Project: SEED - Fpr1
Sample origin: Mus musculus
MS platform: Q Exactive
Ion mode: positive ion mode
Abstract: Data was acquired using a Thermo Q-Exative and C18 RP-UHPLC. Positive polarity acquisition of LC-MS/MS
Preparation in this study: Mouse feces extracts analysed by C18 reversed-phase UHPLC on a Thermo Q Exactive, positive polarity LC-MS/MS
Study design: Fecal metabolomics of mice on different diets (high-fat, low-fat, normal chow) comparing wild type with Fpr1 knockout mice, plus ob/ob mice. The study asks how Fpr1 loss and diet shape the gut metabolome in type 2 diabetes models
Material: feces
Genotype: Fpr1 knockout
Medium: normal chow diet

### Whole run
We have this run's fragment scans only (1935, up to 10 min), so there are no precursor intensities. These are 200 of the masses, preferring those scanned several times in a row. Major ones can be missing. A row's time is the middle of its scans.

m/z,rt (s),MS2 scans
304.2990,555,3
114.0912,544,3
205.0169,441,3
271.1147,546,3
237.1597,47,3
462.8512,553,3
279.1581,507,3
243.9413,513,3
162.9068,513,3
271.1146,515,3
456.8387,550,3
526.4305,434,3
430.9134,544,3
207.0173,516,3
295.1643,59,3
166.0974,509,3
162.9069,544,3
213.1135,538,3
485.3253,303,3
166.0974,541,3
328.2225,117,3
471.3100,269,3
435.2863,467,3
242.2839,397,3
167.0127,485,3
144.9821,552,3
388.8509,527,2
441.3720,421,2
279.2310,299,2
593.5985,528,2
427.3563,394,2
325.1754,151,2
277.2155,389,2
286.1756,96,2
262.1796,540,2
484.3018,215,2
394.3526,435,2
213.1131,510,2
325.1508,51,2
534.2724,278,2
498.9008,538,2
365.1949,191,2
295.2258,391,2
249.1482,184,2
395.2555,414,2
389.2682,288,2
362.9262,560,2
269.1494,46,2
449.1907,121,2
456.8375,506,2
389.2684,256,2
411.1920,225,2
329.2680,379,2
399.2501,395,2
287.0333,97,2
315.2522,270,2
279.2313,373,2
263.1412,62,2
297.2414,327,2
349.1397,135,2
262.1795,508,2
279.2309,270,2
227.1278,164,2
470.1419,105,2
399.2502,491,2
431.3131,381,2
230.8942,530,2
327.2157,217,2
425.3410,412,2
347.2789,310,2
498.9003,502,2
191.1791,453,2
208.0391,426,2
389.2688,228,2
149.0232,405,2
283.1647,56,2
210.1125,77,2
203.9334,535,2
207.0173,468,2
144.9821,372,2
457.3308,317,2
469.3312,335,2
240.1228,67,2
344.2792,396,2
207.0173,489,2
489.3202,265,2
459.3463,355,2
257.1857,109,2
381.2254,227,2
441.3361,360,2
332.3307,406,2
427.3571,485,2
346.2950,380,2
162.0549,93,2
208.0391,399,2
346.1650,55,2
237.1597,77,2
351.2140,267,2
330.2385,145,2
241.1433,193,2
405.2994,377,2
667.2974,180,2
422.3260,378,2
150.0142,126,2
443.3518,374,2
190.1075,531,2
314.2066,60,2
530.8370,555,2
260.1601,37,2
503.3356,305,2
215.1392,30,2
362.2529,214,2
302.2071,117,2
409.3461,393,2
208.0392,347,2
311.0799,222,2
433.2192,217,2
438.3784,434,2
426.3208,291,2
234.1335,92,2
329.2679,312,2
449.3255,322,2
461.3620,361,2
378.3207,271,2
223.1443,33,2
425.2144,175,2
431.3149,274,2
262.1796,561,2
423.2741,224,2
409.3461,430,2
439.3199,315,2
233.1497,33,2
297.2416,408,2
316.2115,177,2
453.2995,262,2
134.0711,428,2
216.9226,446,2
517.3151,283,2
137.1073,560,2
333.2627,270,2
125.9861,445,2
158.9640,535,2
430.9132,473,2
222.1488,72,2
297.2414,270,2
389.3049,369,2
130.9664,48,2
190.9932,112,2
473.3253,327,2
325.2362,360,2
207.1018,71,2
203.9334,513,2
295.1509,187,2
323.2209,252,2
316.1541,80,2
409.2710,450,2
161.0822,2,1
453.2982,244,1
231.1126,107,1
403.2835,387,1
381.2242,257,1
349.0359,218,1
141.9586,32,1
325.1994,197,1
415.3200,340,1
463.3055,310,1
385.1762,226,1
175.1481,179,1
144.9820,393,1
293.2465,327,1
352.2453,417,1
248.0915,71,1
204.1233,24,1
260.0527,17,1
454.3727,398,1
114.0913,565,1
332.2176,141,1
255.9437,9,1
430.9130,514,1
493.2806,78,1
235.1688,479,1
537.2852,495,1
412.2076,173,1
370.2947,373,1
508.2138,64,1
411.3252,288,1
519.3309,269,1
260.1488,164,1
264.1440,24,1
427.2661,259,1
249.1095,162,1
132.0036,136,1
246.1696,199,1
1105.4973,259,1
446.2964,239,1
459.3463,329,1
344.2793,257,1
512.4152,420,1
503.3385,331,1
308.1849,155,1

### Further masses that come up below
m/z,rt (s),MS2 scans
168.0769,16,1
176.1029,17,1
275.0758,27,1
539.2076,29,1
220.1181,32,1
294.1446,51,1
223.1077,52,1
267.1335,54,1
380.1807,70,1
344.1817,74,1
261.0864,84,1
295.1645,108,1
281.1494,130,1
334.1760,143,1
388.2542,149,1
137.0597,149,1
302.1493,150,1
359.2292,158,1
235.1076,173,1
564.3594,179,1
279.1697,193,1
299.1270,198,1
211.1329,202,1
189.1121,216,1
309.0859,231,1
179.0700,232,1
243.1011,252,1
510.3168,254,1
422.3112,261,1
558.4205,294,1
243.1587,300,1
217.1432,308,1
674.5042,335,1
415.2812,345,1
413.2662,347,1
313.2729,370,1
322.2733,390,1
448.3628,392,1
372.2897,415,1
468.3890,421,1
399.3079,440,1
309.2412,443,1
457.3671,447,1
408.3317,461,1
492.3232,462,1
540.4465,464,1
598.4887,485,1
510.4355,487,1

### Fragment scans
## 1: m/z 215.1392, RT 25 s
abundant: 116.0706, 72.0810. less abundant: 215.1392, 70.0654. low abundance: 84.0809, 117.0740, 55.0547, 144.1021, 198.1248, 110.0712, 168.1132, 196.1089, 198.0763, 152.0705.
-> Putatively Valylproline (C10H18N2O3, [M+H]+): CC(C)C(N)C(=O)N1CCCC1C(=O)O.
Peaks: m/z 215.1392 precursor; m/z 116.0706 C5H10NO2+ (loss of C5H9NO); m/z 84.0809 C5H10N+ (loss of C5H9NO3); m/z 72.0810 C4H10N+ valine immonium; m/z 70.0654 C4H8N+ pyrrolinium (proline/pyrrolidine immonium); m/z 55.0547 C4H7+ (loss of C6H12N2O3)

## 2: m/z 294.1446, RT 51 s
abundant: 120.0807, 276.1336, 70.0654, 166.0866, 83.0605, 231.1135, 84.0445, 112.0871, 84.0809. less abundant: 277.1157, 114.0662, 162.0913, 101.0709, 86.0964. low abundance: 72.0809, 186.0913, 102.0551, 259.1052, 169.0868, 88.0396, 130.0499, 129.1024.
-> [M+H]+ of C14H19N3O4; a weak lead is Gln-Phe, NC(=O)CCC(N)C(=O)NC(Cc1ccccc1)C(=O)O or something close to it. Confidence 0.66. Class: Carboxylic acids and derivatives.
Peaks: m/z 276.1336 C14H18N3O3+ (loss of H2O); m/z 231.1135 C13H15N2O2+ (loss of CH5NO2); m/z 186.0913 C12H12NO+ (loss of C2H8N2O3); m/z 169.0868 C9H13O3+ (loss of C5H7N3O); m/z 166.0866 C9H12NO2+ (loss of C5H8N2O2); m/z 162.0913 C10H12NO+ (loss of C4H8N2O3); m/z 130.0499 C5H8NO3+ (loss of C9H12N2O); m/z 129.1024 C6H13N2O+ (loss of C8H7NO3); m/z 120.0807 C8H10N+ (loss of C6H10N2O4); m/z 114.0662 C4H8N3O+ (loss of C10H12O3); m/z 112.0871 C5H10N3+ (loss of C9H10O4); m/z 102.0551 C4H8NO2+ (loss of C10H12N2O2); m/z 101.0709 C4H9N2O+ (loss of C10H11NO3); m/z 88.0396 C3H6NO2+; m/z 86.0964 C5H12N+; m/z 84.0809 C5H10N+; m/z 84.0445 C4H6NO+; m/z 83.0605 C4H7N2+; m/z 72.0809 C4H10N+; m/z 70.0654 C4H8N+

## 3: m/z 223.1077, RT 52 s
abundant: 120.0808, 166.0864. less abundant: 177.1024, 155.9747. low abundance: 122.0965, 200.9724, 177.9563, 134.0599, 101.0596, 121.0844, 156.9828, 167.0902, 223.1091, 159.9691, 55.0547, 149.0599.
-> C11H14N2O3, seen as [M+H]+. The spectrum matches Glycyl-L-phenylalanine, NCC(=O)NC(Cc1ccccc1)C(=O)O (MSI level 2). Isomers are not excluded.
Peaks: m/z 223.1091 precursor; m/z 177.1024 C10H13N2O+ (loss of CH2O2); m/z 166.0864 C9H12NO2+ (loss of C2H3NO); m/z 149.0599 C9H9O2+ (loss of C2H6N2O); m/z 134.0599 C8H8NO+ (loss of C3H7NO2); m/z 122.0965 C8H12N+ (loss of C3H3NO3); m/z 120.0808 C8H10N+ phenylalanine immonium; m/z 101.0596 C5H9O2+ (loss of C6H6N2O); m/z 55.0547 C4H7+ (loss of C7H8N2O3)

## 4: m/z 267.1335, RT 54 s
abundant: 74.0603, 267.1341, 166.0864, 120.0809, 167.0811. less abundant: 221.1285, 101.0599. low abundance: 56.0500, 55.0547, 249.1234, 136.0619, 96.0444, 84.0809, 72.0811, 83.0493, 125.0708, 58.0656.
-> Formula C13H18N2O4, ion [M+H]+. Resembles H-Thr-Phe-OH (CC(O)C(N)C(=O)NC(Cc1ccccc1)C(=O)O) but not peak for peak; possibly an isomer. Belongs to Carboxylic acids and derivatives.
Peaks: m/z 267.1341 precursor; m/z 249.1234 C13H17N2O3+ (loss of H2O); m/z 221.1285 C12H17N2O2+ (loss of CH2O2); m/z 166.0864 C9H12NO2+ (loss of C4H7NO2); m/z 120.0809 C8H10N+ (loss of C5H9NO4); m/z 84.0809 C5H10N+ (loss of C8H9NO4); m/z 74.0603 C3H8NO+ (loss of C10H11NO3); m/z 72.0811 C4H10N+ (loss of C9H9NO4); m/z 58.0656 C3H8N+; m/z 56.0500 C3H6N+

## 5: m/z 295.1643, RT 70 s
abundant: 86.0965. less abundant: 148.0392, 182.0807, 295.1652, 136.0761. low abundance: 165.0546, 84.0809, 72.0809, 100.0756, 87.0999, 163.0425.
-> Likely H-Leu-Tyr-OH, CC(C)CC(N)C(=O)NC(Cc1ccc(O)cc1)C(=O)O or a close isomer (C15H22N2O4, [M+H]+). Confidence 0.80. Class: Carboxylic acids and derivatives.
Peaks: m/z 295.1652 precursor; m/z 182.0807 C9H12NO3+ (loss of C6H11NO); m/z 165.0546 C9H9O3+ (loss of C6H14N2O); m/z 148.0392 C8H6NO2+ (loss of C7H17NO2); m/z 136.0761 C8H10NO+ (loss of C7H13NO3); m/z 86.0965 C5H12N+; m/z 84.0809 C5H10N+; m/z 72.0809 C4H10N+
Structure candidates for C15H22N2O4 [M+H]+, most likely first: H-Leu-Tyr-OH, CC(C)CC(N)C(=O)NC(Cc1ccc(O)cc1)C(=O)O: 0.31; Ile-Tyr, CCC(C)C(N)C(=O)NC(Cc1ccc(O)cc1)C(=O)O: 0.09; not listed: 0.60

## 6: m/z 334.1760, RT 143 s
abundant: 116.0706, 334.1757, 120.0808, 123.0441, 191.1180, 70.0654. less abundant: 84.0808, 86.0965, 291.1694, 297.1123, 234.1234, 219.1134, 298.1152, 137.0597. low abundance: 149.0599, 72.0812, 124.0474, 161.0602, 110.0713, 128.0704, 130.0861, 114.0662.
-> [M+H]+ of C17H23N3O4; a weak lead is Ala-Phe-Pro, CC(N)C(=O)NC(Cc1ccccc1)C(=O)N1CCCC1C(=O)O or something close to it. Confidence 0.61.
Peaks: m/z 334.1757 precursor; m/z 291.1694 C16H23N2O3+ (loss of HNCO); m/z 234.1234 C12H16N3O2+ (loss of C5H8O2); m/z 219.1134 C12H15N2O2+ (loss of C5H9NO2); m/z 191.1180 C11H15N2O+ (loss of C6H9NO3); m/z 161.0602 C10H9O2+ (loss of C7H15N3O2); m/z 149.0599 C9H9O2+ (loss of C8H15N3O2); m/z 137.0597 C8H9O2+ (loss of C9H15N3O2); m/z 128.0704 C6H10NO2+; m/z 123.0441 C7H7O2+; m/z 120.0808 C8H10N+; m/z 116.0706 C5H10NO2+; m/z 110.0713 C5H8N3+; m/z 86.0965 C5H12N+; m/z 84.0808 C5H10N+; m/z 72.0812 C4H10N+; m/z 70.0654 C4H8N+

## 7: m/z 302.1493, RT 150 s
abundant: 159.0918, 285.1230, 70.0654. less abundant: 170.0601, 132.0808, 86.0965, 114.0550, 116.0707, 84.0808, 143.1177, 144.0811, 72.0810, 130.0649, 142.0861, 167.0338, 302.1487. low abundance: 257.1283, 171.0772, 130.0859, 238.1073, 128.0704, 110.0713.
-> Likely trp-pro, NC(Cc1c[nH]c2ccccc12)C(=O)N1CCCC1C(=O)O or a close isomer (C16H19N3O3, [M+H]+). Confidence 0.90. Class: Carboxylic acids and derivatives.
Peaks: m/z 302.1487 precursor; m/z 285.1230 C16H17N2O3+ (loss of NH3); m/z 257.1283 C15H17N2O2+ (loss of CH3NO); m/z 171.0772 C7H11N2O3+ (loss of C9H9N); m/z 170.0601 C11H8NO+ (loss of C5H12N2O2); m/z 159.0918 C10H11N2+ (loss of C6H9NO3); m/z 144.0811 C10H10N+ (loss of C6H10N2O3); m/z 143.1177 C7H15N2O+ (loss of C9H5NO2); m/z 142.0861 C7H12NO2+ (loss of C9H8N2O); m/z 132.0808 C9H10N+ (loss of C7H10N2O3); m/z 130.0859 C6H12NO2+ (loss of C10H8N2O); m/z 130.0649 C9H8N+ (loss of C7H12N2O3); m/z 116.0707 C5H10NO2+ (loss of C11H10N2O); m/z 114.0550 C5H8NO2+ (loss of C11H12N2O); m/z 86.0965 C5H12N+; m/z 84.0808 C5H10N+; m/z 72.0810 C4H10N+; m/z 70.0654 C4H8N+

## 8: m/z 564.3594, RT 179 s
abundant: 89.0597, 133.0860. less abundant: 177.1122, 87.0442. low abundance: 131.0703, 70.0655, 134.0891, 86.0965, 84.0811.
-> Tentative: dodecaethylene glycol (C24H50O13, [M+NH4]+), OCCOCCOCCOCCOCCOCCOCCOCCOCCOCCOCCOCCO, or a close isomer. (Organic oxygen compounds / Organooxygen compounds).
Peaks: m/z 177.1122 C8H17O4+; m/z 133.0860 C6H13O3+; m/z 131.0703 C6H11O3+; m/z 89.0597 C4H9O2+; m/z 87.0442 C4H7O2+

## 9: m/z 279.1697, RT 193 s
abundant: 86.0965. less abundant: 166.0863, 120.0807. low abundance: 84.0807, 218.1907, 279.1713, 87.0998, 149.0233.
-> Likely H-Leu-Phe-OH, CC(C)CC(N)C(=O)NC(Cc1ccccc1)C(=O)O or a close isomer (C15H22N2O3, [M+H]+). Confidence 0.73. Class: Carboxylic acids and derivatives.
Peaks: m/z 279.1713 precursor; m/z 166.0863 C9H12NO2+ (loss of C6H11NO); m/z 120.0807 C8H10N+ (loss of C7H13NO3); m/z 86.0965 C5H12N+ (loss of C10H11NO3); m/z 84.0807 C5H10N+ (loss of C10H13NO3)
Structure candidates for C15H22N2O3 [M+H]+, most likely first: H-Leu-Phe-OH, CC(C)CC(N)C(=O)NC(Cc1ccccc1)C(=O)O: 0.26; H-Ile-Phe, CCC(C)C(N)C(=O)NC(Cc1ccccc1)C(=O)O: 0.06; not listed: 0.68

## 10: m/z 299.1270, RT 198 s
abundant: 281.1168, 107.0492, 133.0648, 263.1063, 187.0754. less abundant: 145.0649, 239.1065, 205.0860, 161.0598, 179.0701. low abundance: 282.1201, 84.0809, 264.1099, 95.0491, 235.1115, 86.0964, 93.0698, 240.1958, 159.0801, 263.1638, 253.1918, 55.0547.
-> C18H18O4, seen as [M+H]+. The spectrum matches Enterolactone, O=C1OCC(Cc2cccc(O)c2)C1Cc1cccc(O)c1 (MSI level 2). A positional isomer or stereoisomer could give the same spectrum.
Peaks: m/z 281.1168 C18H17O3+ (loss of H2O); m/z 263.1063 C18H15O2+ (loss of 2 H2O); m/z 239.1065 C16H15O2+ (loss of C2H4O2); m/z 235.1115 C17H15O+ (loss of CH2O2 + H2O); m/z 205.0860 C12H13O3+ (loss of C6H6O); m/z 187.0754 C12H11O2+ (loss of C6H8O2); m/z 179.0701 C10H11O3+ (loss of C8H8O); m/z 161.0598 C10H9O2+ (loss of C8H10O2); m/z 159.0801 C11H11O+ (loss of C7H8O3); m/z 145.0649 C10H9O+ (loss of C8H10O3); m/z 133.0648 C9H9O+ (loss of C9H10O3); m/z 107.0492 C7H7O+ (loss of C11H12O3)

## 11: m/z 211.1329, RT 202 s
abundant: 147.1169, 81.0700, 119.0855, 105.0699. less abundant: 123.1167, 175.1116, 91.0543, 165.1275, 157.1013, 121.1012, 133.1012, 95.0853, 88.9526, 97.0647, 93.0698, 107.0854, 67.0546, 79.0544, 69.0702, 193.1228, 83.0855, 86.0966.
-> A weak lead: FA 12:2;O2, C12H20O4, [M+H-H2O]+. Confidence 0.50.
Peaks: m/z 193.1228 C12H17O2+ (loss of H2O); m/z 175.1116 C12H15O+ (loss of 2 H2O); m/z 165.1275 C11H17O+ (loss of CH2O2); m/z 157.1013 C12H13+ (loss of 3 H2O); m/z 147.1169 C11H15+ (loss of CH2O2 + H2O); m/z 133.1012 C10H13+ (loss of C2H6O3); m/z 123.1167 C9H15+ (loss of C3H4O3); m/z 121.1012 C9H13+ (loss of C3H6O3); m/z 119.0855 C9H11+ (loss of C3H8O3); m/z 107.0854 C8H11+ (loss of C4H8O3); m/z 105.0699 C8H9+ (loss of C4H10O3); m/z 97.0647 C6H9O+ (loss of C6H10O2); m/z 95.0853 C7H11+ (loss of C5H8O3); m/z 93.0698 C7H9+ (loss of C5H10O3); m/z 91.0543 C7H7+ (loss of C5H12O3); m/z 83.0855 C6H11+ (loss of C6H8O3); m/z 81.0700 C6H9+ (loss of C6H10O3); m/z 79.0544 C6H7+ (loss of C6H12O3); m/z 69.0702 C5H9+ (loss of C7H10O3); m/z 67.0546 C5H7+ (loss of C7H12O3)

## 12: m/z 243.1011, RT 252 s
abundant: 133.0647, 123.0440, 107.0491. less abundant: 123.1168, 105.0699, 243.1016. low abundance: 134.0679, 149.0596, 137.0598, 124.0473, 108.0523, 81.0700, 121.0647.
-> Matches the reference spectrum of Equol. Formula C15H14O3, ion [M+H]+, structure Oc1ccc(C2COc3cc(O)ccc3C2)cc1. Regioisomers cannot be ruled out by MS2. Compound class: Phenylpropanoids and polyketides / Isoflavonoids.
Peaks: m/z 243.1016 precursor; m/z 149.0596 C9H9O2+ (loss of C6H6O); m/z 137.0598 C8H9O2+ (loss of C7H6O); m/z 133.0647 C9H9O+ (loss of C6H6O2); m/z 123.0440 C7H7O2+ (loss of C8H8O); m/z 121.0647 C8H9O+ (loss of C7H6O2); m/z 107.0491 C7H7O+ hydroxybenzyl; m/z 105.0699 C8H9+ (loss of C7H6O3); m/z 81.0700 C6H9+ (loss of C9H6O3)

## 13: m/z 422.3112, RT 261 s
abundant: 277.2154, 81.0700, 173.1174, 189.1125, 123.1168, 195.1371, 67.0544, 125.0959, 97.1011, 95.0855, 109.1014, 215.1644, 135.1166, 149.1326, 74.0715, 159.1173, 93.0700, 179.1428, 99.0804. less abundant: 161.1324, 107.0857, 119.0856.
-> Probably MG 18:1;O3, C21H40O7, as [M+NH4]+. Confidence 0.83.
Peaks: m/z 277.2154 C18H29O2+; m/z 215.1644 C12H23O3+; m/z 195.1371 C12H19O2+; m/z 189.1125 C9H17O4+; m/z 179.1428 C12H19O+; m/z 173.1174 C9H17O3+; m/z 161.1324 C12H17+; m/z 159.1173 C12H15+; m/z 149.1326 C11H17+; m/z 135.1166 C10H15+; m/z 125.0959 C8H13O+; m/z 123.1168 C9H15+; m/z 119.0856 C9H11+; m/z 109.1014 C8H13+; m/z 107.0857 C8H11+; m/z 99.0804 C6H11O+; m/z 97.1011 C7H13+; m/z 95.0855 C7H11+; m/z 93.0700 C7H9+; m/z 81.0700 C6H9+; m/z 67.0544 C5H7+

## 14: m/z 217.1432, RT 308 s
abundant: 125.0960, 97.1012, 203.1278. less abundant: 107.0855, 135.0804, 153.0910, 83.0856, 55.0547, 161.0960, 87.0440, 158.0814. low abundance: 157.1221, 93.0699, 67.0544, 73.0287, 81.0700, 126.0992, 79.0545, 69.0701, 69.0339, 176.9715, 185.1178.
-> Tentatively Dimethyl azelate, COC(=O)CCCCCCCC(=O)OC (C11H20O4, [M+H]+). Confidence 0.70.
Peaks: m/z 203.1278 C10H19O4+ (loss of CH2); m/z 157.1221 C9H17O2+ (loss of C2H4O2); m/z 153.0910 C9H13O2+; m/z 135.0804 C9H11O+; m/z 125.0960 C8H13O+ (loss of C3H8O3); m/z 107.0855 C8H11+; m/z 97.1012 C7H13+ (loss of C4H8O4); m/z 93.0699 C7H9+; m/z 87.0440 C4H7O2+ (loss of C7H14O2); m/z 83.0856 C6H11+ (loss of C5H10O4); m/z 81.0700 C6H9+ (loss of C5H12O4); m/z 79.0545 C6H7+; m/z 73.0287 C3H5O2+ (loss of C8H16O2); m/z 69.0701 C5H9+ (loss of C6H12O4); m/z 69.0339 C4H5O+ (loss of C7H16O3); m/z 67.0544 C5H7+ (loss of C6H14O4); m/z 55.0547 C4H7+ (loss of C7H14O4)
Structure candidates for C11H20O4 [M+H]+, most likely first: Dimethyl azelate, COC(=O)CCCCCCCC(=O)OC: 0.70; 10-Methoxy-10-oxodecanoic acid, COC(=O)CCCCCCCCC(=O)O: 0.04; not listed: 0.26

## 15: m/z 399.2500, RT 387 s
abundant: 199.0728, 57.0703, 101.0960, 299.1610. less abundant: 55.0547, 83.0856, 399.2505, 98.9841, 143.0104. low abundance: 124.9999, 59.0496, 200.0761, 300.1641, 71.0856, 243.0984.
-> Best structure, with high confidence: Tri(butoxyethyl)phosphate, CCCCOCCOP(=O)(OCCOCCCC)OCCOCCCC (C18H39O7P, [M+H]+). Confidence 0.97. Class: Organic phosphoric acids and derivatives.
Peaks: m/z 399.2505 precursor; m/z 299.1610 C12H28O6P+ (loss of C6H12O); m/z 199.0728 C6H16O5P+; m/z 143.0104 C2H8O5P+; m/z 124.9999 C2H6O4P+; m/z 101.0960 C6H13O+; m/z 98.9841 H4O4P+; m/z 83.0856 C6H11+; m/z 59.0496 C3H7O+; m/z 57.0703 C4H9+; m/z 55.0547 C4H7+
Structure candidates for C18H39O7P [M+H]+, most likely first: Tri(butoxyethyl)phosphate, CCCCOCCOP(=O)(OCCOCCCC)OCCOCCCC: 0.97; not listed: 0.03

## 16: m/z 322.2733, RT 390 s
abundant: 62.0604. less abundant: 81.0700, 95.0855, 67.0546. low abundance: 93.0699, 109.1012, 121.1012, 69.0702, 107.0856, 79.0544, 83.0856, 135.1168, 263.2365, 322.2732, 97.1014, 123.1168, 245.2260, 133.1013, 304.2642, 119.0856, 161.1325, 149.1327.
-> A weak lead: NAE 18:3, C20H35NO2, [M+H]+. Confidence 0.97.
Peaks: m/z 322.2732 precursor; m/z 121.1012 C9H13+; m/z 109.1012 C8H13+; m/z 107.0856 C8H11+; m/z 95.0855 C7H11+; m/z 93.0699 C7H9+; m/z 83.0856 C6H11+; m/z 81.0700 C6H9+; m/z 79.0544 C6H7+; m/z 69.0702 C5H9+; m/z 67.0546 C5H7+; m/z 62.0604 C2H8NO+

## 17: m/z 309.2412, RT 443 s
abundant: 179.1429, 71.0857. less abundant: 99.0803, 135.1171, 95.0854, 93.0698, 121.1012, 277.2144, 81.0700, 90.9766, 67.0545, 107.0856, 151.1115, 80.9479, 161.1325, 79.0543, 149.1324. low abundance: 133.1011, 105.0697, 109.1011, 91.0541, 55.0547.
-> A weak lead: FA 18:3;O methyl ester, C19H32O3, [M+H]+. Confidence 0.64.
Peaks: m/z 179.1429 C12H19O+ (loss of C7H14O2); m/z 161.1325 C12H17+ (loss of C7H16O3); m/z 151.1115 C10H15O+ (loss of C9H18O2); m/z 149.1324 C11H17+ (loss of C8H16O3); m/z 135.1171 C10H15+ (loss of C9H18O3); m/z 133.1011 C10H13+ (loss of C9H20O3); m/z 121.1012 C9H13+ (loss of C10H20O3); m/z 109.1011 C8H13+; m/z 107.0856 C8H11+; m/z 105.0697 C8H9+; m/z 99.0803 C6H11O+; m/z 95.0854 C7H11+; m/z 93.0698 C7H9+; m/z 91.0541 C7H7+; m/z 81.0700 C6H9+; m/z 79.0543 C6H7+; m/z 71.0857 C5H11+; m/z 67.0545 C5H7+; m/z 55.0547 C4H7+

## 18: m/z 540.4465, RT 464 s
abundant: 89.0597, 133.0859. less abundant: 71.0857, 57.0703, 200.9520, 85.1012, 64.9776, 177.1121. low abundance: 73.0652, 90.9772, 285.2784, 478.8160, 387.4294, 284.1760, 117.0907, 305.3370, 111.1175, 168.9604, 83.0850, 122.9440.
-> [M+NH4]+ of C28H58O8; a weak lead is CCCCCCCCCCCCCCOCCOCCOCCOCCOCCOCCOCCO or something close to it. Confidence 0.62.
Peaks: m/z 85.1012 C6H13+; m/z 73.0652 C4H9O+; m/z 71.0857 C5H11+; m/z 57.0703 C4H9+

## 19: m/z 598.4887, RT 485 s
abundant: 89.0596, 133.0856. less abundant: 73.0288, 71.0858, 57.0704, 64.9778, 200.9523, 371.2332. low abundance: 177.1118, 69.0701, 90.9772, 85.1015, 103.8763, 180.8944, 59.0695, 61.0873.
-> [M+NH4]+ of C31H64O9; a weak lead is CCCCCCCCCCCCCCCOCCOCCOCCOCCOCCOCCOCCOCCO or something close to it. Confidence 0.61.
Peaks: m/z 85.1015 C6H13+; m/z 73.0288 C3H5O2+; m/z 71.0858 C5H11+; m/z 69.0701 C5H9+; m/z 57.0704 C4H9+

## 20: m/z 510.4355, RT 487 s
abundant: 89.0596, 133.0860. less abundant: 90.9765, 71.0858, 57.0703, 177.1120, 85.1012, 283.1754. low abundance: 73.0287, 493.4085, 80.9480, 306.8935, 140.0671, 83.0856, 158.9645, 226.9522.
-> [M+NH4]+ of C27H56O7; a weak lead is CCCCCCCCCCCCCCCOCCOCCOCCOCCOCCOCCO or something close to it. Confidence 0.64. Class: Organooxygen compounds.
Peaks: m/z 493.4085 C27H57O7+ (loss of NH3); m/z 283.1754 C12H27O7+; m/z 85.1012 C6H13+; m/z 73.0287 C3H5O2+; m/z 71.0858 C5H11+; m/z 57.0703 C4H9+

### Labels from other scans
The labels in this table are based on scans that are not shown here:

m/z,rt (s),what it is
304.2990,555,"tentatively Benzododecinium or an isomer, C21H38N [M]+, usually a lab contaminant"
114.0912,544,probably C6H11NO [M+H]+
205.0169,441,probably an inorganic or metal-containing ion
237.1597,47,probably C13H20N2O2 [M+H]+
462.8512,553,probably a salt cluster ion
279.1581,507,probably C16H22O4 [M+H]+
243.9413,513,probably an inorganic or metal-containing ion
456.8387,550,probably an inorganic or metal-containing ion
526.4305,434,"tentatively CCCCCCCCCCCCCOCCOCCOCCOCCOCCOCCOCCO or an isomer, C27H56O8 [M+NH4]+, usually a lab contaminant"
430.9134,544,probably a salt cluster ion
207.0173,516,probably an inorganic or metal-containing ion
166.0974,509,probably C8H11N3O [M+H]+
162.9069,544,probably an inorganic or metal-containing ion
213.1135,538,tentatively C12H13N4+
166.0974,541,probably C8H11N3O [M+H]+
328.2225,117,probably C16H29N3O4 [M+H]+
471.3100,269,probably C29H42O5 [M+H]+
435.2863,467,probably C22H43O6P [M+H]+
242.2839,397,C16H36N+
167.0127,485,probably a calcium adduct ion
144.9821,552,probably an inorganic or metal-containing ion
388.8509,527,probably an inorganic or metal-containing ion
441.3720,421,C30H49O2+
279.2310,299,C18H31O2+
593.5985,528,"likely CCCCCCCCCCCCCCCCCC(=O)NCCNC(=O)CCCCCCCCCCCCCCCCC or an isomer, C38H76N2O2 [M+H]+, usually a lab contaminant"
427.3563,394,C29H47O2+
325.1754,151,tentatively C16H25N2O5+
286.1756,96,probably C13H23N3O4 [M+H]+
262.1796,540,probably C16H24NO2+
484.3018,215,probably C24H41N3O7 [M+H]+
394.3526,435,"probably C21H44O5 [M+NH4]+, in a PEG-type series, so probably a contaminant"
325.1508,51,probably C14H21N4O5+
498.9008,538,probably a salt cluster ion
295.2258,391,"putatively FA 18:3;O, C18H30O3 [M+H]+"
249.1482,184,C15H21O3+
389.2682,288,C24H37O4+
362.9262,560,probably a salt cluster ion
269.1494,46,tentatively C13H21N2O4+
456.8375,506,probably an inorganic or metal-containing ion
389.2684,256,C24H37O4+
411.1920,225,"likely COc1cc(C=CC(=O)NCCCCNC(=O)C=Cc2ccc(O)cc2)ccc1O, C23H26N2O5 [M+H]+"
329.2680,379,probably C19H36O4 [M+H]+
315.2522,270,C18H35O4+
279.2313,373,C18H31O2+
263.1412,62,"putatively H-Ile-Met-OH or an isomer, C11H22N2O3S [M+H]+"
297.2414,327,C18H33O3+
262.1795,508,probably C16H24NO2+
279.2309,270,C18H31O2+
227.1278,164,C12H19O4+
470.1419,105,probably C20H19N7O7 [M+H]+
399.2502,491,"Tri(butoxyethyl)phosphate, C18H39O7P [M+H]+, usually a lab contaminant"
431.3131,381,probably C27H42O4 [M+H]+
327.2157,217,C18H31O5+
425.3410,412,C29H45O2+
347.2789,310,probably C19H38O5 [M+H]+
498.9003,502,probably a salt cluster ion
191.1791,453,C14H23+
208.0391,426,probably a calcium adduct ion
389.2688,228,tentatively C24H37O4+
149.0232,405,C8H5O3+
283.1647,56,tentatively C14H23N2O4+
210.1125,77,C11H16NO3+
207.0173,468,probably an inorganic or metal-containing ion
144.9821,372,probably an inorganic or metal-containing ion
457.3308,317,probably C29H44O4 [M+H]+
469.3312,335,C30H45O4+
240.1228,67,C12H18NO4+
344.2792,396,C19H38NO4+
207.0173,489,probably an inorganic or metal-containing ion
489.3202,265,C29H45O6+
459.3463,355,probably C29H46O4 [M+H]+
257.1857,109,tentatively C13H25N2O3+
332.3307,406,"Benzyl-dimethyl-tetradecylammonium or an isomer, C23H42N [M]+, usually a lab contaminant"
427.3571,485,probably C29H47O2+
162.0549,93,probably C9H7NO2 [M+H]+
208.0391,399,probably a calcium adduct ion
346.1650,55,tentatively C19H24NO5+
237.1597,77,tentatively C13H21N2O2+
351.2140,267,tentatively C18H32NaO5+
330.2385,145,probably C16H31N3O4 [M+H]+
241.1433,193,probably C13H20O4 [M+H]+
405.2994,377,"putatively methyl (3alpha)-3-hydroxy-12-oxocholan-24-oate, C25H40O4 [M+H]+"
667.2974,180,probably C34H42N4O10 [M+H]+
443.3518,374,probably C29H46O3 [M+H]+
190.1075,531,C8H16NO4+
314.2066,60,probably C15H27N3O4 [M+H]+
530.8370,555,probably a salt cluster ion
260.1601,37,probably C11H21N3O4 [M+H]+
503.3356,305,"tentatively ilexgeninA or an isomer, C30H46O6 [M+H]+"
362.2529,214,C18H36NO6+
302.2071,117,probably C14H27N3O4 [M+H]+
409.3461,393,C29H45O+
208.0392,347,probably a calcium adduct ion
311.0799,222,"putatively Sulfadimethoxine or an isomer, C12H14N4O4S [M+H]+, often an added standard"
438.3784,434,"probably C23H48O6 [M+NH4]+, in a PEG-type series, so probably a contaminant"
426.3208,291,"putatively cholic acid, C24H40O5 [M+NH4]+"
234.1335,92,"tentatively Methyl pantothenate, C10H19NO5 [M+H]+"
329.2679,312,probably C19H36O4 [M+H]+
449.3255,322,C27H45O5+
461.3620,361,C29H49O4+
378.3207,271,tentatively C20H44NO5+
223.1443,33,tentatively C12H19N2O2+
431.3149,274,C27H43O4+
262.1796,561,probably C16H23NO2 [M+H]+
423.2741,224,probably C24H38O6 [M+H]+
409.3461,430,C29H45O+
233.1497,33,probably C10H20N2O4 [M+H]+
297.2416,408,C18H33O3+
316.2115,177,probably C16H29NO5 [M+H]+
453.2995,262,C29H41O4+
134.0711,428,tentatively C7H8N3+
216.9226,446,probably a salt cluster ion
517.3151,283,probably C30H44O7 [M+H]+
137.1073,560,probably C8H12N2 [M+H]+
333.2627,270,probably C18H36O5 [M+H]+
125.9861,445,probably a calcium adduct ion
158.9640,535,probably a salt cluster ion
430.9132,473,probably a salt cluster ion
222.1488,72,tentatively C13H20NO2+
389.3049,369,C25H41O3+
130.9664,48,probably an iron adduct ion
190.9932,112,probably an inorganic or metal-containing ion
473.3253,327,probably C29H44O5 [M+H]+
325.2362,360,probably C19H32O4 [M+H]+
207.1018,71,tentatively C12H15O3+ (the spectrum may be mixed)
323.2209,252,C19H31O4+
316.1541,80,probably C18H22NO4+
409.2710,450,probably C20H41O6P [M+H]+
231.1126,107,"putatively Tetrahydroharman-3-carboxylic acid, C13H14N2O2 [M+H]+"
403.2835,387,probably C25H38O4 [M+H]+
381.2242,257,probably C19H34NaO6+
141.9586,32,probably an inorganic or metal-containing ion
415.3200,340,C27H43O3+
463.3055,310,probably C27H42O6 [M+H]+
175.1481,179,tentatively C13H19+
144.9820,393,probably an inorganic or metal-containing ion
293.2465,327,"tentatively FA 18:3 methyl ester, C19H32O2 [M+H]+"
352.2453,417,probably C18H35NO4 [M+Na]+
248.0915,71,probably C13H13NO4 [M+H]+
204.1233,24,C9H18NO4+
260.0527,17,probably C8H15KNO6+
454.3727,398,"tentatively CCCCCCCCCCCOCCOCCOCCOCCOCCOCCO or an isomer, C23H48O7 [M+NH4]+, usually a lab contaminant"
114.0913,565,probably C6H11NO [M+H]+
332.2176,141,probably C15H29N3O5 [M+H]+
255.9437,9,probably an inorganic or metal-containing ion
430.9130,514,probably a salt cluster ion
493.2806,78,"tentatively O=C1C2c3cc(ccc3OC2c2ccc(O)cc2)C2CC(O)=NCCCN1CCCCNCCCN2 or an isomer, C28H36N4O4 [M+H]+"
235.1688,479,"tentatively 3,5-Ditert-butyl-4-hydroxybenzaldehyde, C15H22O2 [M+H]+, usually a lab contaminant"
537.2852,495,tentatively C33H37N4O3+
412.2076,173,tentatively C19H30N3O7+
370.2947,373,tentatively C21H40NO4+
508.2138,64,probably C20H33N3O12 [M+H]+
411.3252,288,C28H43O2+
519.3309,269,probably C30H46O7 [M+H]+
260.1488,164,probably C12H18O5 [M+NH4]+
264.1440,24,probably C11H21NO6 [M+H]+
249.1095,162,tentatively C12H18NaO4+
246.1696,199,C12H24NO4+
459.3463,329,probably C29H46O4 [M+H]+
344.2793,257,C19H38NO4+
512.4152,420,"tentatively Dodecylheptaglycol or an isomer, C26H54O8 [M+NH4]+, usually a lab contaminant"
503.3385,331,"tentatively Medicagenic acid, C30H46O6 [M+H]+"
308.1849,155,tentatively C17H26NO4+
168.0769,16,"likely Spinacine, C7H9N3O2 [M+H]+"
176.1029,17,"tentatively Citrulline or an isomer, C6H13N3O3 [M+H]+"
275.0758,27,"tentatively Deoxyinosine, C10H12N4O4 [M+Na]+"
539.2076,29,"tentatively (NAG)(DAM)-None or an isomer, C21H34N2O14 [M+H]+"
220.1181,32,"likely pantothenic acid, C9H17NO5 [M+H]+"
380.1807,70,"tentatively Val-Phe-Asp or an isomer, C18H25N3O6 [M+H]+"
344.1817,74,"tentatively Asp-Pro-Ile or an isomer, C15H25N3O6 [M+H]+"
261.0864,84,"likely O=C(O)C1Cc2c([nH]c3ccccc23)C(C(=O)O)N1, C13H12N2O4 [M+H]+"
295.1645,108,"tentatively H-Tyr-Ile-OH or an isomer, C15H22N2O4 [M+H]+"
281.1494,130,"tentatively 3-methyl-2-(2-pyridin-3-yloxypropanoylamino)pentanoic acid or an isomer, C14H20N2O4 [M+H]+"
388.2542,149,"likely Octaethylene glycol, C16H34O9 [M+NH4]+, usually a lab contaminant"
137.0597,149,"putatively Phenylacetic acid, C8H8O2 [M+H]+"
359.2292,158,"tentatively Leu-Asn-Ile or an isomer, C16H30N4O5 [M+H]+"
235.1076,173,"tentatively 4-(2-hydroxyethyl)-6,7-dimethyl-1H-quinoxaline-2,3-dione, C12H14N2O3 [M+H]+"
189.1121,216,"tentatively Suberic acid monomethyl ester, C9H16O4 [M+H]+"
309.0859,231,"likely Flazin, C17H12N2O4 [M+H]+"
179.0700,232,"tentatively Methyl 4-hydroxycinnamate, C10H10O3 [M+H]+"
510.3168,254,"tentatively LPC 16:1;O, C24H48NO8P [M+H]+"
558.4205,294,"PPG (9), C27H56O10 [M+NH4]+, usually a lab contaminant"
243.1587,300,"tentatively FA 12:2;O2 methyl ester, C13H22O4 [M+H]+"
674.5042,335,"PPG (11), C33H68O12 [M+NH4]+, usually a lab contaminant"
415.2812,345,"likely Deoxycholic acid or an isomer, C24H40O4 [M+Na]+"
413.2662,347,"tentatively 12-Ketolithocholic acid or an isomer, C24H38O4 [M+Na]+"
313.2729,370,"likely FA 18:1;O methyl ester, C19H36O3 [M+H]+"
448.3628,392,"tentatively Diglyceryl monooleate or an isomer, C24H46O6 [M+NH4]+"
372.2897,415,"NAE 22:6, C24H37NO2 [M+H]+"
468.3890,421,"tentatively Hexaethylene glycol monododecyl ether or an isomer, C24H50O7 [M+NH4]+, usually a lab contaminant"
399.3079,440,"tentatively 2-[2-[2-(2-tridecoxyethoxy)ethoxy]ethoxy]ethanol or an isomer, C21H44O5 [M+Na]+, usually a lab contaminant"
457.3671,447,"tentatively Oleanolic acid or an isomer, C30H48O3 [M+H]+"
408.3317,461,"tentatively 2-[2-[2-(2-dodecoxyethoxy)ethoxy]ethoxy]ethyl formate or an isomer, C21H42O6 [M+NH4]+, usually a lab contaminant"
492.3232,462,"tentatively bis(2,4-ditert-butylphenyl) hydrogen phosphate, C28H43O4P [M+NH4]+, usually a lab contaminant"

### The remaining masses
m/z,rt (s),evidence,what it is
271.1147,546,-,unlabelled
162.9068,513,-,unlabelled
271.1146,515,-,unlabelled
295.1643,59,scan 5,"likely H-Leu-Tyr-OH or an isomer, C15H22N2O4 [M+H]+"
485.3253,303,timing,probably [M+H-H2O]+ of the molecule that gives 503.3356 (tentatively ilexgeninA or an isomer)
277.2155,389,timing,probably [M+H-H2O]+ of the molecule that gives 295.2258 (putatively FA 18:3;O)
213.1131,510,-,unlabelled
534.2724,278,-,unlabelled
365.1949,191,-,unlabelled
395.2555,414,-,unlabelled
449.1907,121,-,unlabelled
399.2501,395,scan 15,"Tri(butoxyethyl)phosphate, C18H39O7P [M+H]+, usually a lab contaminant"
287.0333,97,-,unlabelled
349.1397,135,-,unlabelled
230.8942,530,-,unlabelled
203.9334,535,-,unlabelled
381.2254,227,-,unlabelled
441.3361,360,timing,probably [M+H-H2O]+ of the molecule that gives 459.3463 (C29H46O4)
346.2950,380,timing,probably [M+NH4]+ of the molecule that gives 329.2680 (C19H36O4)
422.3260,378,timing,probably [M+NH4]+ of the molecule that gives 405.2994 (C25H40O4)
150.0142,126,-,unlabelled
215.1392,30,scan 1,"putatively Valylproline, C10H18N2O3 [M+H]+"
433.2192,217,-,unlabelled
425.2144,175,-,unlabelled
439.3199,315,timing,probably [M+H-H2O]+ of the molecule that gives 457.3308 (C29H44O4)
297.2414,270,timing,probably [M+H-2H2O]+ of the molecule that gives 333.2627 (C18H36O5)
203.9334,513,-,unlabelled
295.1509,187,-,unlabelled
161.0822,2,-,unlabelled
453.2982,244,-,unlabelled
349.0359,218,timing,"probably [M+K]+ of the molecule that gives 311.0799 (putatively Sulfadimethoxine or an isomer), often an added standard"
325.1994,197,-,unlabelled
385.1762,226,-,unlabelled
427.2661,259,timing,probably [M+Na]+ of the molecule that gives 422.3112 (likely MG 18:1;O3)
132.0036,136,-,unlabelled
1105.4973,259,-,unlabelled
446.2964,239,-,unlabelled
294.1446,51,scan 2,"tentatively Gln-Phe or an isomer, C14H19N3O4 [M+H]+"
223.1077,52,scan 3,"putatively Glycyl-L-phenylalanine, C11H14N2O3 [M+H]+"
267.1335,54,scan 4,"tentatively H-Thr-Phe-OH or an isomer, C13H18N2O4 [M+H]+"
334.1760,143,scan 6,"tentatively Ala-Phe-Pro or an isomer, C17H23N3O4 [M+H]+"
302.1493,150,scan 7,"likely trp-pro or an isomer, C16H19N3O3 [M+H]+"
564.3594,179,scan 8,"tentatively dodecaethylene glycol or an isomer, C24H50O13 [M+NH4]+, usually a lab contaminant"
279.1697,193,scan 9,"likely H-Leu-Phe-OH or an isomer, C15H22N2O3 [M+H]+"
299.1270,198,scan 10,"putatively Enterolactone, C18H18O4 [M+H]+"
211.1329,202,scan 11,"tentatively FA 12:2;O2, C12H20O4 [M+H-H2O]+"
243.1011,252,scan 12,"putatively Equol, C15H14O3 [M+H]+"
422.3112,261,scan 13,"likely MG 18:1;O3, C21H40O7 [M+NH4]+"
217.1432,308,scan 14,"tentatively Dimethyl azelate, C11H20O4 [M+H]+"
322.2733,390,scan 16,"tentatively NAE 18:3, C20H35NO2 [M+H]+"
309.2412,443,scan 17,"tentatively FA 18:3;O methyl ester, C19H32O3 [M+H]+"
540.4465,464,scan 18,"tentatively CCCCCCCCCCCCCCOCCOCCOCCOCCOCCOCCOCCO or an isomer, C28H58O8 [M+NH4]+, usually a lab contaminant"
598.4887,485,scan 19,"tentatively CCCCCCCCCCCCCCCOCCOCCOCCOCCOCCOCCOCCOCCO or an isomer, C31H64O9 [M+NH4]+, usually a lab contaminant"
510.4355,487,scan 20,"tentatively CCCCCCCCCCCCCCCOCCOCCOCCOCCOCCOCCO or an isomer, C27H56O7 [M+NH4]+, usually a lab contaminant"

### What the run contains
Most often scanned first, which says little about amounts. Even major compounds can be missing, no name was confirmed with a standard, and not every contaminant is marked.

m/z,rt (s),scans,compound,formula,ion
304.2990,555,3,"tentatively Benzododecinium or an isomer, usually a lab contaminant",C21H38N,[M]+
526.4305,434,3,"tentatively CCCCCCCCCCCCCOCCOCCOCCOCCOCCOCCOCCO or an isomer, usually a lab contaminant",C27H56O8,[M+NH4]+
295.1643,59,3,likely H-Leu-Tyr-OH or an isomer,C15H22N2O4,[M+H]+
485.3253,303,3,tentatively ilexgeninA or an isomer,C30H46O6,probably [M+H-H2O]+
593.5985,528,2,"likely CCCCCCCCCCCCCCCCCC(=O)NCCNC(=O)CCCCCCCCCCCCCCCCC or an isomer, usually a lab contaminant",C38H76N2O2,[M+H]+
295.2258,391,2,putatively FA 18:3;O,C18H30O3,[M+H]+
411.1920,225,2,likely COc1cc(C=CC(=O)NCCCCNC(=O)C=Cc2ccc(O)cc2)ccc1O,C23H26N2O5,[M+H]+
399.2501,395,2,"Tri(butoxyethyl)phosphate, usually a lab contaminant",C18H39O7P,[M+H]+
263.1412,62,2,putatively H-Ile-Met-OH or an isomer,C11H22N2O3S,[M+H]+
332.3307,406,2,"Benzyl-dimethyl-tetradecylammonium or an isomer, usually a lab contaminant",C23H42N,[M]+
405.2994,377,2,putatively methyl (3alpha)-3-hydroxy-12-oxocholan-24-oate,C25H40O4,[M+H]+
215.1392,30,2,putatively Valylproline,C10H18N2O3,[M+H]+
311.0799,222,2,"putatively Sulfadimethoxine or an isomer, often an added standard",C12H14N4O4S,[M+H]+
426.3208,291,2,putatively cholic acid,C24H40O5,[M+NH4]+
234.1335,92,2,tentatively Methyl pantothenate,C10H19NO5,[M+H]+
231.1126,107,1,putatively Tetrahydroharman-3-carboxylic acid,C13H14N2O2,[M+H]+
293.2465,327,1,tentatively FA 18:3 methyl ester,C19H32O2,[M+H]+
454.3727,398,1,"tentatively CCCCCCCCCCCOCCOCCOCCOCCOCCOCCO or an isomer, usually a lab contaminant",C23H48O7,[M+NH4]+
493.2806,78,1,tentatively O=C1C2c3cc(ccc3OC2c2ccc(O)cc2)C2CC(O)=NCCCN1CCCCNCCCN2 or an isomer,C28H36N4O4,[M+H]+
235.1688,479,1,"tentatively 3,5-Ditert-butyl-4-hydroxybenzaldehyde, usually a lab contaminant",C15H22O2,[M+H]+
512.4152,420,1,"tentatively Dodecylheptaglycol or an isomer, usually a lab contaminant",C26H54O8,[M+NH4]+
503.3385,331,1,tentatively Medicagenic acid,C30H46O6,[M+H]+
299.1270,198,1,putatively Enterolactone,C18H18O4,[M+H]+
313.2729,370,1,likely FA 18:1;O methyl ester,C19H36O3,[M+H]+
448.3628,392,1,tentatively Diglyceryl monooleate or an isomer,C24H46O6,[M+NH4]+
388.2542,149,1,"likely Octaethylene glycol, usually a lab contaminant",C16H34O9,[M+NH4]+
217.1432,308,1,tentatively Dimethyl azelate,C11H20O4,[M+H]+
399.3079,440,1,"tentatively 2-[2-[2-(2-tridecoxyethoxy)ethoxy]ethoxy]ethanol or an isomer, usually a lab contaminant",C21H44O5,[M+Na]+
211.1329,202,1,tentatively FA 12:2;O2,C12H20O4,[M+H-H2O]+
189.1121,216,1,tentatively Suberic acid monomethyl ester,C9H16O4,[M+H]+
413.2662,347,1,tentatively 12-Ketolithocholic acid or an isomer,C24H38O4,[M+Na]+
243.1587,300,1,tentatively FA 12:2;O2 methyl ester,C13H22O4,[M+H]+
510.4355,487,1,"tentatively CCCCCCCCCCCCCCCOCCOCCOCCOCCOCCOCCO or an isomer, usually a lab contaminant",C27H56O7,[M+NH4]+
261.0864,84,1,likely O=C(O)C1Cc2c([nH]c3ccccc23)C(C(=O)O)N1,C13H12N2O4,[M+H]+
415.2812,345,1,likely Deoxycholic acid or an isomer,C24H40O4,[M+Na]+
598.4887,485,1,"tentatively CCCCCCCCCCCCCCCOCCOCCOCCOCCOCCOCCOCCOCCO or an isomer, usually a lab contaminant",C31H64O9,[M+NH4]+
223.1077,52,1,putatively Glycyl-L-phenylalanine,C11H14N2O3,[M+H]+
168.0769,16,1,likely Spinacine,C7H9N3O2,[M+H]+
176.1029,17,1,tentatively Citrulline or an isomer,C6H13N3O3,[M+H]+
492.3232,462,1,"tentatively bis(2,4-ditert-butylphenyl) hydrogen phosphate, usually a lab contaminant",C28H43O4P,[M+NH4]+
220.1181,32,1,likely pantothenic acid,C9H17NO5,[M+H]+
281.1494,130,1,tentatively 3-methyl-2-(2-pyridin-3-yloxypropanoylamino)pentanoic acid or an isomer,C14H20N2O4,[M+H]+
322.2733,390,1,tentatively NAE 18:3,C20H35NO2,[M+H]+
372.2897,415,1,NAE 22:6,C24H37NO2,[M+H]+
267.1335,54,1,tentatively H-Thr-Phe-OH or an isomer,C13H18N2O4,[M+H]+
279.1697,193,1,likely H-Leu-Phe-OH or an isomer,C15H22N2O3,[M+H]+
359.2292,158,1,tentatively Leu-Asn-Ile or an isomer,C16H30N4O5,[M+H]+
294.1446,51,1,tentatively Gln-Phe or an isomer,C14H19N3O4,[M+H]+
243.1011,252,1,putatively Equol,C15H14O3,[M+H]+
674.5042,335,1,"PPG (11), usually a lab contaminant",C33H68O12,[M+NH4]+
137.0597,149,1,putatively Phenylacetic acid,C8H8O2,[M+H]+
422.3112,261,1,likely MG 18:1;O3,C21H40O7,[M+NH4]+
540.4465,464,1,"tentatively CCCCCCCCCCCCCCOCCOCCOCCOCCOCCOCCOCCO or an isomer, usually a lab contaminant",C28H58O8,[M+NH4]+
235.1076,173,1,"tentatively 4-(2-hydroxyethyl)-6,7-dimethyl-1H-quinoxaline-2,3-dione",C12H14N2O3,[M+H]+
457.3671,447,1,tentatively Oleanolic acid or an isomer,C30H48O3,[M+H]+
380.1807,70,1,tentatively Val-Phe-Asp or an isomer,C18H25N3O6,[M+H]+
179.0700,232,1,tentatively Methyl 4-hydroxycinnamate,C10H10O3,[M+H]+
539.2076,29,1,tentatively (NAG)(DAM)-None or an isomer,C21H34N2O14,[M+H]+
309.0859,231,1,likely Flazin,C17H12N2O4,[M+H]+
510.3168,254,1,tentatively LPC 16:1;O,C24H48NO8P,[M+H]+
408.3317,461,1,"tentatively 2-[2-[2-(2-dodecoxyethoxy)ethoxy]ethoxy]ethyl formate or an isomer, usually a lab contaminant",C21H42O6,[M+NH4]+
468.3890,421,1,"tentatively Hexaethylene glycol monododecyl ether or an isomer, usually a lab contaminant",C24H50O7,[M+NH4]+
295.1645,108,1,tentatively H-Tyr-Ile-OH or an isomer,C15H22N2O4,[M+H]+
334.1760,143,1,tentatively Ala-Phe-Pro or an isomer,C17H23N3O4,[M+H]+
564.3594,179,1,"tentatively dodecaethylene glycol or an isomer, usually a lab contaminant",C24H50O13,[M+NH4]+
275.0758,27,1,tentatively Deoxyinosine,C10H12N4O4,[M+Na]+
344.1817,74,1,tentatively Asp-Pro-Ile or an isomer,C15H25N3O6,[M+H]+
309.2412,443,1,tentatively FA 18:3;O methyl ester,C19H32O3,[M+H]+
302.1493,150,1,likely trp-pro or an isomer,C16H19N3O3,[M+H]+
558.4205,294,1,"PPG (9), usually a lab contaminant",C27H56O10,[M+NH4]+